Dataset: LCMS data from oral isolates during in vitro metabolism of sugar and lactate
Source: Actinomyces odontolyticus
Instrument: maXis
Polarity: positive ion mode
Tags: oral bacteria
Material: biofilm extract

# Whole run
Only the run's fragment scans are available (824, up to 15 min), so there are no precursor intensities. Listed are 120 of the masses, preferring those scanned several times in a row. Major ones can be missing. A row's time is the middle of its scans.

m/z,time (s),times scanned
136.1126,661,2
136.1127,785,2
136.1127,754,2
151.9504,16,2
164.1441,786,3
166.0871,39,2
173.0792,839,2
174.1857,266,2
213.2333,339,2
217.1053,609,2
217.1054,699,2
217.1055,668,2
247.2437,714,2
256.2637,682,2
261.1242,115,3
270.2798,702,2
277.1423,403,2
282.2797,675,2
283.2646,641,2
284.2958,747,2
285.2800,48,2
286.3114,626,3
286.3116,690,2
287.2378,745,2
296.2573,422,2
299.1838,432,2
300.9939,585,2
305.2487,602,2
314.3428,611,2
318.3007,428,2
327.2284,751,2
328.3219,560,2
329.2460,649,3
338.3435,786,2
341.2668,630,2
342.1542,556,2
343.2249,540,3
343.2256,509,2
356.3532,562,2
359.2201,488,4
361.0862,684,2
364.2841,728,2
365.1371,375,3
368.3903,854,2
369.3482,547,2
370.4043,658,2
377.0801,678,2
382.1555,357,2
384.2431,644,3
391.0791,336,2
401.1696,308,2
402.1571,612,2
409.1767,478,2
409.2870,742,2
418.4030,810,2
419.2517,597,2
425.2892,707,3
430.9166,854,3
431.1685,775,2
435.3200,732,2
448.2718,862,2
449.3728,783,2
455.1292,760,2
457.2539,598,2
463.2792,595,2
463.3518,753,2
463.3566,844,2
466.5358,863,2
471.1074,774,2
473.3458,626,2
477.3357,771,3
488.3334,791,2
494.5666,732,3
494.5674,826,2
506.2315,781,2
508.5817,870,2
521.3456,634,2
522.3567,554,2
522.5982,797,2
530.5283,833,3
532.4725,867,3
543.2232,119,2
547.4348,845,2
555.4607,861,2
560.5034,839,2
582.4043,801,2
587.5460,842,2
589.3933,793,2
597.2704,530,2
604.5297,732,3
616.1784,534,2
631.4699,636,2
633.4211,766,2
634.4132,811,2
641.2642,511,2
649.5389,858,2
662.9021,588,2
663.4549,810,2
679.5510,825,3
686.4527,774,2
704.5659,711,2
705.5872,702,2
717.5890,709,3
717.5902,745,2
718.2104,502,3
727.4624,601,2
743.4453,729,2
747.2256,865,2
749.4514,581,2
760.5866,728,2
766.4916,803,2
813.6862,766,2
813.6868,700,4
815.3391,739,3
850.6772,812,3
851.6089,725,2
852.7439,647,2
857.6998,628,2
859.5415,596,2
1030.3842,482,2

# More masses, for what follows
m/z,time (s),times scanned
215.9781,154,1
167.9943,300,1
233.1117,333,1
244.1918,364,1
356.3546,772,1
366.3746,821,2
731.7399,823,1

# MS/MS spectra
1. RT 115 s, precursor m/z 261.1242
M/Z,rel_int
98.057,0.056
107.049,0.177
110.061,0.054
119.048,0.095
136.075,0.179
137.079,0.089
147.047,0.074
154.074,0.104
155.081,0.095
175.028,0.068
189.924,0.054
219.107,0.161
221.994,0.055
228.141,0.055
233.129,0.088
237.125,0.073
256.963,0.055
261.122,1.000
Tentatively cyclo(tyrosyl-prolyl), O=C1NC(Cc2ccc(O)cc2)C(=O)N2CCCC12 or a related isomer (C14H16N2O3, [M+H]+).

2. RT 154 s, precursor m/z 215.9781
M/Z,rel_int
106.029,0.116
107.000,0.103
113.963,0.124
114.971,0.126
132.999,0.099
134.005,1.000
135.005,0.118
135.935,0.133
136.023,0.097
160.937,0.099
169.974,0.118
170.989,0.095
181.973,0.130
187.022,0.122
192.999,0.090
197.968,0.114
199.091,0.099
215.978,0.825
[M+H]+ of C7H5NO3S2, probably 2-Benzothiazolesulfonic acid, O=S(=O)(O)c1nc2ccccc2s1.
Peaks:
  215.978 C7H6NO3S2+ precursor
  197.968 C7H4NO2S2+ (H2O lost)
  169.974 C6H4NOS2+ (CH2O2 lost)
  160.937 C4HO3S2+ (C3H5N lost)
  136.023 C7H6NS+ (*c1nc2ccccc2s1)
  134.005 C7H4NS+ (*c1nc2ccccc2s1)
  113.963 C3NO2S+
  106.029 C6H4NO+
Candidates for C7H5NO3S2 [M+H]+, with the chance of each:
  2-Benzothiazolesulfonic acid, O=S(=O)(O)c1nc2ccccc2s1, p=0.76
  none of these, p=0.24

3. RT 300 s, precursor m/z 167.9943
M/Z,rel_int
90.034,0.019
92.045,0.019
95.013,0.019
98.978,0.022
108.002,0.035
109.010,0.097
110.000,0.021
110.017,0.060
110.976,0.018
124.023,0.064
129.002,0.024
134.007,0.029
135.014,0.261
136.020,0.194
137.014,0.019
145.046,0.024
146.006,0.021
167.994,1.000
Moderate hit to 2-Mercaptobenzothiazole, c1cccc2sc(=S)[nH]c12; C7H5NS2 as [M+H]+. The formula is firmer than the structure. (Organoheterocyclic compounds / Benzothiazoles).
Peaks:
  167.994 C7H6NS2+ precursor
  136.020 C7H6NS+ (S lost)
  124.023 C6H6NS+ (CS lost)
  109.010 C6H5S+ (CHNS lost)

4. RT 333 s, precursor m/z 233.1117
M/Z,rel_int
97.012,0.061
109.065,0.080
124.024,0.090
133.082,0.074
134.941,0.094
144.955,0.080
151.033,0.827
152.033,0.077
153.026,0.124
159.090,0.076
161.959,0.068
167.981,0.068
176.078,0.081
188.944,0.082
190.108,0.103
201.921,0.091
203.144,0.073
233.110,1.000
Tentatively N-Cyclohexyl-1,3-benzothiazol-2-amine, c1ccc2sc(NC3CCCCC3)nc2c1 or a related isomer (C13H16N2S, [M+H]+).
Peaks:
  233.110 C13H17N2S+ precursor
  159.090 C10H11N2+ (C3H6S lost)
  151.033 C7H7N2S+ (C6H10 lost)
  97.012 C5H5S+
Candidates for C13H16N2S [M+H]+, with the chance of each:
  N-Cyclohexyl-1,3-benzothiazol-2-amine, c1ccc2sc(NC3CCCCC3)nc2c1, p=0.43
  none of these, p=0.57

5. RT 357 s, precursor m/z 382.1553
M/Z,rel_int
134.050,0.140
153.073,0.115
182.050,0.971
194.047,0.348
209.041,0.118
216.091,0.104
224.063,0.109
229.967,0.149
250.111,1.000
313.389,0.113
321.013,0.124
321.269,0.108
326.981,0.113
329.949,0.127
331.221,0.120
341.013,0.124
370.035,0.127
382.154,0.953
Likely formula C16H23N5O4S ([M+H]+, ion C16H24N5O4S+). Class: Purine nucleosides.
Peaks:
  382.154 C16H24N5O4S+ precursor
  250.111 C11H16N5S+
  216.091 C7H14N5OS+
  153.073 C9H13S+
Candidates for C16H23N5O4S [M+H]+, with the chance of each:
  CSc1nc(NCC=C(C)C)c2ncn(C3OC(CO)C(O)C3O)c2n1, p=0.45
  C=C(C)CCNc1nc(SC)nc2c1ncn2C1OC(CO)C(O)C1O, p=0.09
  none of these, p=0.46

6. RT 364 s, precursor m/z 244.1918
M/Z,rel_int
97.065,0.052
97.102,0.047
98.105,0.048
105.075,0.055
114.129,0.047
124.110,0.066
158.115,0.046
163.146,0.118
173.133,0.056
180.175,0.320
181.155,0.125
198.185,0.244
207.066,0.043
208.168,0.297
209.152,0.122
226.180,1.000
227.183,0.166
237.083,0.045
Likely N-Undecanoylglycine, CCCCCCCCCCC(=O)NCC(=O)O or a close isomer (C13H25NO3, [M+H]+). Class: Carboxylic acids and derivatives.
Peaks:
  226.180 C13H24NO2+ (H2O lost)
  209.152 C13H21O2+ (H2O + NH3 lost)
  208.168 C13H22NO+ (2 H2O lost)
  198.185 C12H24NO+ (CH2O2 lost)
  180.175 C12H22N+ (CH2O2 + H2O lost)
  173.133 C13H17+
  124.110 C8H14N+
  114.129 C7H16N+
  97.102 C7H13+
  97.065 C6H9O+

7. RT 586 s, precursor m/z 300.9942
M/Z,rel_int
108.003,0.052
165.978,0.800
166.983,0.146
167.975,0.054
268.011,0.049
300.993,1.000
Likely formula C14H8N2S3 ([M+H]+, ion C14H9N2S3+).
Peaks:
  300.993 C14H9N2S3+ precursor
  165.978 C7H4NS2+
Candidates for C14H8N2S3 [M+H]+, with the chance of each:
  2-(1,3-benzothiazol-2-ylsulfanyl)-1,3-benzothiazole, c1ccc2sc(Sc3nc4ccccc4s3)nc2c1, p=0.35
  1-isothiocyanato-4-(4-isothiocyanatophenyl)sulfanylbenzene, S=C=Nc1ccc(Sc2ccc(N=C=S)cc2)cc1, p=0.06
  none of these, p=0.59

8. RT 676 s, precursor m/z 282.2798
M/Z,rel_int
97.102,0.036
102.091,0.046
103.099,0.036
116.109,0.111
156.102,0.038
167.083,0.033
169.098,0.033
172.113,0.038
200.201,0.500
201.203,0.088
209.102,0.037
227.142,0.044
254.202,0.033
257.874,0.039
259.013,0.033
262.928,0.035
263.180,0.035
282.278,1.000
Likely formula C18H35NO ([M+H]+, ion C18H36NO+).
Peaks:
  282.278 C18H36NO+ precursor
  200.201 C12H26NO+ (C6H10 lost)
  102.091 C5H12NO+
  97.102 C7H13+

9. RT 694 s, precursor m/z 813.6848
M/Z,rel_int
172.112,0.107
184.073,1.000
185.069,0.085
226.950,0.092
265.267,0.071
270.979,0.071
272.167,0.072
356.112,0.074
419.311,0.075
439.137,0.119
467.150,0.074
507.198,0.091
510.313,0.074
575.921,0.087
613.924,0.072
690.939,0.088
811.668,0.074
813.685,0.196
Lipid: SM 42:2;O2 (C47H93N2O6P, [M+H]+).
Peaks:
  813.685 C47H94N2O6P+ precursor
  272.167 C17H22NO2+
  172.112 C12H14N+

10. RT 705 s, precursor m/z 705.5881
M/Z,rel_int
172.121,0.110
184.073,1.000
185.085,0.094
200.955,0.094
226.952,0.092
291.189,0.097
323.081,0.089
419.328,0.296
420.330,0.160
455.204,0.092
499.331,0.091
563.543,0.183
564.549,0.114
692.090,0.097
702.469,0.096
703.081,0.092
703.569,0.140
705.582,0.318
A weak lead: SM 34:0;O2, C39H81N2O6P, [M+H]+. A better scan would help confirm this.
Peaks:
  705.582 C39H82N2O6P+ precursor
  419.328 C23H48O4P+
  184.073 C5H15NO4P+

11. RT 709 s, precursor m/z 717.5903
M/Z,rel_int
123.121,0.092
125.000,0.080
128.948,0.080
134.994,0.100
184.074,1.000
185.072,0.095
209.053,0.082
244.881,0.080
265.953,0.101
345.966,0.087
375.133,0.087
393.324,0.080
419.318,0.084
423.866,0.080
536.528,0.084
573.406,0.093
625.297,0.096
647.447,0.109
Fragments are those of a sphingomyelin. Mass fits SM 35:1;O2, C40H81N2O6P, as [M+H]+. Sum composition; the individual chains are not resolved.
Peaks:
  134.994 C2H4N2O3P+

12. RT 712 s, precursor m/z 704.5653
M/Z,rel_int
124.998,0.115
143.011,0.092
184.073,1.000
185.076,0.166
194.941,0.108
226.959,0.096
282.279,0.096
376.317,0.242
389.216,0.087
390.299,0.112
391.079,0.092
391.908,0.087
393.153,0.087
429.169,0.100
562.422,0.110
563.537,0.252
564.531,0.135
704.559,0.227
[M+H]+ of PC O-31:1, C39H78NO7P (rule-based lipid annotation). Only the total of carbons and double bonds is known.
Peaks:
  704.559 C39H79NO7P+ precursor
  563.537 C37H71O3+
  562.422 C30H61NO6P+
  282.279 C18H36NO+
  184.073 C5H15NO4P+
  124.998 C2H6O4P+

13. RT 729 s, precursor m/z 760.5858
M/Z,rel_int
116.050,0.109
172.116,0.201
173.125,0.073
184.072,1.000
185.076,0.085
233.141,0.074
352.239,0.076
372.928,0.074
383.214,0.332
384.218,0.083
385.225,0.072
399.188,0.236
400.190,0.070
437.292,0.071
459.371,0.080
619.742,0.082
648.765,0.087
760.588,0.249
PC 34:1, C42H82NO8P, [M+H]+; phosphatidylcholine by its class-specific fragments. Sum composition; the individual chains are not resolved.
Peaks:
  760.588 C42H83NO8P+ precursor
  184.072 C5H15NO4P+
  116.050 C8H6N+

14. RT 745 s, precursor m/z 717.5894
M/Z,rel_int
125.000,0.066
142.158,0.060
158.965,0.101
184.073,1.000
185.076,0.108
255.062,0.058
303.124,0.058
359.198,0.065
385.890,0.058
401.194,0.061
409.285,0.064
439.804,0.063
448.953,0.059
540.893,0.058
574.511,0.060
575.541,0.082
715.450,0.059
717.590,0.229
Lipid: SM 35:1;O2 (C40H81N2O6P, [M+H]+).
Peaks:
  717.590 C40H82N2O6P+ precursor
  409.285 C19H42N2O5P+
  184.073 C5H15NO4P+
  142.158 C9H20N+
  125.000 C2H6O4P+

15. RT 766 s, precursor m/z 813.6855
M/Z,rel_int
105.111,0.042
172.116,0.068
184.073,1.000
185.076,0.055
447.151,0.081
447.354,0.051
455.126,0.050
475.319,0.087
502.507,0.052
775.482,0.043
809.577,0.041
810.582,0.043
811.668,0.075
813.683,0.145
Lipid: SM 42:2;O2 (C47H93N2O6P, [M+H]+). Only the total of carbons and double bonds is known.
Peaks:
  813.683 C47H94N2O6P+ precursor
  475.319 C25H48O6P+
  184.073 C5H15NO4P+

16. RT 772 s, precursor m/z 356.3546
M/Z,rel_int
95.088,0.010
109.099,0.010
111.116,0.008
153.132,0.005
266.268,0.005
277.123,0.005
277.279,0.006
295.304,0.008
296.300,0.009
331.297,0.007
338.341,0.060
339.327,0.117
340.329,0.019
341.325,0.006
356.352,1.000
Likely Arachidoyl Ethanolamide, CCCCCCCCCCCCCCCCCCCC(=O)NCCO or a close isomer (C22H45NO2, [M+H]+). Class: Organonitrogen compounds.
Peaks:
  356.352 C22H46NO2+ precursor
  339.327 C22H43O2+ (NH3 lost)
  338.341 C22H44NO+ (H2O lost)
  111.116 C8H15+
Candidates for C22H45NO2 [M+H]+, with the chance of each:
  Arachidoyl Ethanolamide, CCCCCCCCCCCCCCCCCCCC(=O)NCCO, p=0.47
  N-(3-hydroxypropyl)nonadecanamide, CCCCCCCCCCCCCCCCCCC(=O)NCCCO, p=0.08
  N-(2-hydroxyethyl)-3,7,11,15-tetramethylhexadecanamide, CC(C)CCCC(C)CCCC(C)CCCC(C)CC(=O)NCCO, p=0.04
  none of these, p=0.41

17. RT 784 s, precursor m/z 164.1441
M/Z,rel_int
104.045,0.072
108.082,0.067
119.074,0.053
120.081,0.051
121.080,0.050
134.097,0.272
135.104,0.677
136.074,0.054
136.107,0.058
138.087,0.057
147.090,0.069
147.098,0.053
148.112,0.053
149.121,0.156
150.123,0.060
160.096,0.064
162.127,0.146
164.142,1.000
Likely formula C11H17N ([M+H]+, ion C11H18N+). Class: Pyridines and derivatives.
Peaks:
  164.142 C11H18N+ precursor
  148.112 C10H14N+ (CH4 lost)
  134.097 C9H12N+ (C2H6 lost)
  120.081 C8H10N+ (C3H8 lost)
  108.082 C7H10N+ (C4H8 lost)

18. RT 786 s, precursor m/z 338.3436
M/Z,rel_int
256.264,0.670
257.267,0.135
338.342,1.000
Likely N-cyclohexylhexadecanamide, CCCCCCCCCCCCCCCC(=O)NC1CCCCC1 or a close isomer (C22H43NO, [M+H]+).
Peaks:
  338.342 C22H44NO+ precursor
  256.264 C16H34NO+ (C6H10 lost)

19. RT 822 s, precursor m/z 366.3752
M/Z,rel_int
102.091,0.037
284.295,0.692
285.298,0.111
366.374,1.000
Likely N-cyclohexyloctadecanamide, CCCCCCCCCCCCCCCCCC(=O)NC1CCCCC1 or a close isomer (C24H47NO, [M+H]+). Class: Fatty Acyls.
Peaks:
  366.374 C24H48NO+ precursor
  284.295 C18H38NO+ (C6H10 lost)
  102.091 C5H12NO+

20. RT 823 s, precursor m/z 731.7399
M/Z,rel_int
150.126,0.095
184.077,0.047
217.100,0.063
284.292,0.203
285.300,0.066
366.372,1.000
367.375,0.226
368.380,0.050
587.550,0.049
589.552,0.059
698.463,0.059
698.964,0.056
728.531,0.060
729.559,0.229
Comes out with scan 19, and together they fit one molecule, C24H47NO, as [M+H]+ there and [2M+H]+ here. Likely N-cyclohexyloctadecanamide, CCCCCCCCCCCCCCCCCC(=O)NC1CCCCC1 or a close isomer (C24H47NO, [2M+H]+). Another ion of the same compound would help confirm this.
Peaks:
  366.372 C24H48NO+
  284.292 C18H38NO+
  150.126 C10H16N+

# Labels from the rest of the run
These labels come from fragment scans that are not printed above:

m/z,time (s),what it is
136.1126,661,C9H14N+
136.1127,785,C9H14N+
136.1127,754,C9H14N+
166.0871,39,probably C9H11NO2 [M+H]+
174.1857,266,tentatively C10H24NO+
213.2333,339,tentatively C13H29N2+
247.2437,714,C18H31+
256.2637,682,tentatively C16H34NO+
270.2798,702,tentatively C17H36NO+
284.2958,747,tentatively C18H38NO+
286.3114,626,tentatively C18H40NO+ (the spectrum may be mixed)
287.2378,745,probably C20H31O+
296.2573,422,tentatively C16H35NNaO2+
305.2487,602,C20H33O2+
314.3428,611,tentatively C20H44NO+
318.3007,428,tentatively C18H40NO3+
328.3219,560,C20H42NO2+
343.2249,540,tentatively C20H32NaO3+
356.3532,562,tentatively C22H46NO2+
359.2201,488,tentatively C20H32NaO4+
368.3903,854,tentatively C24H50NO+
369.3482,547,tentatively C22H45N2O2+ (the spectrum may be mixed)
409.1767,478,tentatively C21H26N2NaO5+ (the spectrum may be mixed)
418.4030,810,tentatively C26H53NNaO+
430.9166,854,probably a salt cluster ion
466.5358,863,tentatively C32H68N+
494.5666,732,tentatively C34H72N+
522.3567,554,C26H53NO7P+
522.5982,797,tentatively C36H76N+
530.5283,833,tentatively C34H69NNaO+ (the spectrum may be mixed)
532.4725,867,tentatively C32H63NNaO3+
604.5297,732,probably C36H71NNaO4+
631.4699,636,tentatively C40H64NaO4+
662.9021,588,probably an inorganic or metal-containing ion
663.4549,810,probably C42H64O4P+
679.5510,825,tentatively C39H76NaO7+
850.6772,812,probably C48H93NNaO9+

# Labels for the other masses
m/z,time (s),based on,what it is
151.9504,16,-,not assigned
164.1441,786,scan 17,probably C11H17N [M+H]+
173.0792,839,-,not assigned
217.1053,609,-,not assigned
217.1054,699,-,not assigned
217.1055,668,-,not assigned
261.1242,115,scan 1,"tentatively cyclo(tyrosyl-prolyl) or an isomer, C14H16N2O3 [M+H]+"
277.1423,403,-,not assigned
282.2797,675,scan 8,probably C18H35NO [M+H]+
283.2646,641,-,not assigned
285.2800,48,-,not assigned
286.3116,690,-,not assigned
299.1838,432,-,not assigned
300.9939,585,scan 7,probably C14H8N2S3 [M+H]+
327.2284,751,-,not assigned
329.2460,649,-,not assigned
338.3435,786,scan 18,"likely N-cyclohexylhexadecanamide or an isomer, C22H43NO [M+H]+, usually a lab contaminant"
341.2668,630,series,"probably an ethoxylated polymer, in a series with steps of C2H4O"
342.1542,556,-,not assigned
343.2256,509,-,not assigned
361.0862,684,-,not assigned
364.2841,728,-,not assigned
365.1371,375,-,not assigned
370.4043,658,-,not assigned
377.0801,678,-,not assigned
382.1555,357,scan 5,probably C16H23N5O4S [M+H]+
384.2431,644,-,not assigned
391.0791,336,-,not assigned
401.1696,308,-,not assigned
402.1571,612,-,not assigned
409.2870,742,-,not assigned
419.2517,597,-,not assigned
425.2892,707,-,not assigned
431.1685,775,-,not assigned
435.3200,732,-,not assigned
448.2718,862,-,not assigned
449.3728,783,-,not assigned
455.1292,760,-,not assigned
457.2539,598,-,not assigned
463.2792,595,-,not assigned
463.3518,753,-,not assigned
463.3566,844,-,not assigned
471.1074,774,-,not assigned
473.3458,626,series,"probably an ethoxylated polymer, in a series with steps of C2H4O"
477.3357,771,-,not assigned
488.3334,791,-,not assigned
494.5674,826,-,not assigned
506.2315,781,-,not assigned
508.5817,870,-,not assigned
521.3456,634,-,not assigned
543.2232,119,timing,probably [2M+Na]+ of the molecule that gives 261.1242 (tentatively cyclo(tyrosyl-prolyl) or an isomer)
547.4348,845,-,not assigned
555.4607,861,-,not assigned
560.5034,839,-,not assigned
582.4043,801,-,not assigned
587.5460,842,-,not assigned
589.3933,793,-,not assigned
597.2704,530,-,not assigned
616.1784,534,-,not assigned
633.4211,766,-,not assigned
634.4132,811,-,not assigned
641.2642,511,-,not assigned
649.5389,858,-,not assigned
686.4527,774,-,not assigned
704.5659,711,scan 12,"PC O-31:1, C39H78NO7P [M+H]+"
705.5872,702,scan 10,"tentatively SM 34:0;O2, C39H81N2O6P [M+H]+"
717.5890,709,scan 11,"SM 35:1;O2, C40H81N2O6P [M+H]+"
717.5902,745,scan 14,"SM 35:1;O2, C40H81N2O6P [M+H]+"
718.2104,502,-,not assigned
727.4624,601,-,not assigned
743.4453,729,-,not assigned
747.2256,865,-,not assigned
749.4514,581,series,"probably an ethoxylated polymer, in a series with steps of C2H4O"
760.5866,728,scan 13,"PC 34:1, C42H82NO8P [M+H]+"
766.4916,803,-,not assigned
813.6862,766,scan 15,"SM 42:2;O2, C47H93N2O6P [M+H]+"
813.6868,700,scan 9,"SM 42:2;O2, C47H93N2O6P [M+H]+"
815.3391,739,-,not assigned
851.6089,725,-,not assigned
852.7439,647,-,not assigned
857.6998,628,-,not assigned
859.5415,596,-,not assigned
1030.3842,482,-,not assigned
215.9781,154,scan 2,"likely 2-Benzothiazolesulfonic acid, C7H5NO3S2 [M+H]+, usually a lab contaminant"
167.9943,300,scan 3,"tentatively 2-Mercaptobenzothiazole or an isomer, C7H5NS2 [M+H]+, usually a lab contaminant"
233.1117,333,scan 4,"tentatively N-Cyclohexyl-1,3-benzothiazol-2-amine or an isomer, C13H16N2S [M+H]+, usually a lab contaminant"
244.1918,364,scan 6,"likely N-Undecanoylglycine or an isomer, C13H25NO3 [M+H]+"
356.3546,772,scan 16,"likely Arachidoyl Ethanolamide or an isomer, C22H45NO2 [M+H]+"
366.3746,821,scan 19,"likely N-cyclohexyloctadecanamide or an isomer, C24H47NO [M+H]+, usually a lab contaminant"
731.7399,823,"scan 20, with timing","probably [2M+H]+ of the molecule that gives 366.3746 (likely N-cyclohexyloctadecanamide or an isomer), usually a lab contaminant"

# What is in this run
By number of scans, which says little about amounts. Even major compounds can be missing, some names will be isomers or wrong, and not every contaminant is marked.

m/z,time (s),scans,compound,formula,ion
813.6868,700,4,SM 42:2;O2,C47H93N2O6P,[M+H]+
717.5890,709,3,SM 35:1;O2,C40H81N2O6P,[M+H]+
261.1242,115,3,tentatively cyclo(tyrosyl-prolyl) or an isomer,C14H16N2O3,[M+H]+
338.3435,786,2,"likely N-cyclohexylhexadecanamide or an isomer, usually a lab contaminant",C22H43NO,[M+H]+
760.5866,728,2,PC 34:1,C42H82NO8P,[M+H]+
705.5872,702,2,tentatively SM 34:0;O2,C39H81N2O6P,[M+H]+
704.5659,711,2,PC O-31:1,C39H78NO7P,[M+H]+
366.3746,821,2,"likely N-cyclohexyloctadecanamide or an isomer, usually a lab contaminant",C24H47NO,[M+H]+
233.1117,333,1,"tentatively N-Cyclohexyl-1,3-benzothiazol-2-amine or an isomer, usually a lab contaminant",C13H16N2S,[M+H]+
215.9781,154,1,"likely 2-Benzothiazolesulfonic acid, usually a lab contaminant",C7H5NO3S2,[M+H]+
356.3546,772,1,likely Arachidoyl Ethanolamide or an isomer,C22H45NO2,[M+H]+
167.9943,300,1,"tentatively 2-Mercaptobenzothiazole or an isomer, usually a lab contaminant",C7H5NS2,[M+H]+
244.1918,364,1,likely N-Undecanoylglycine or an isomer,C13H25NO3,[M+H]+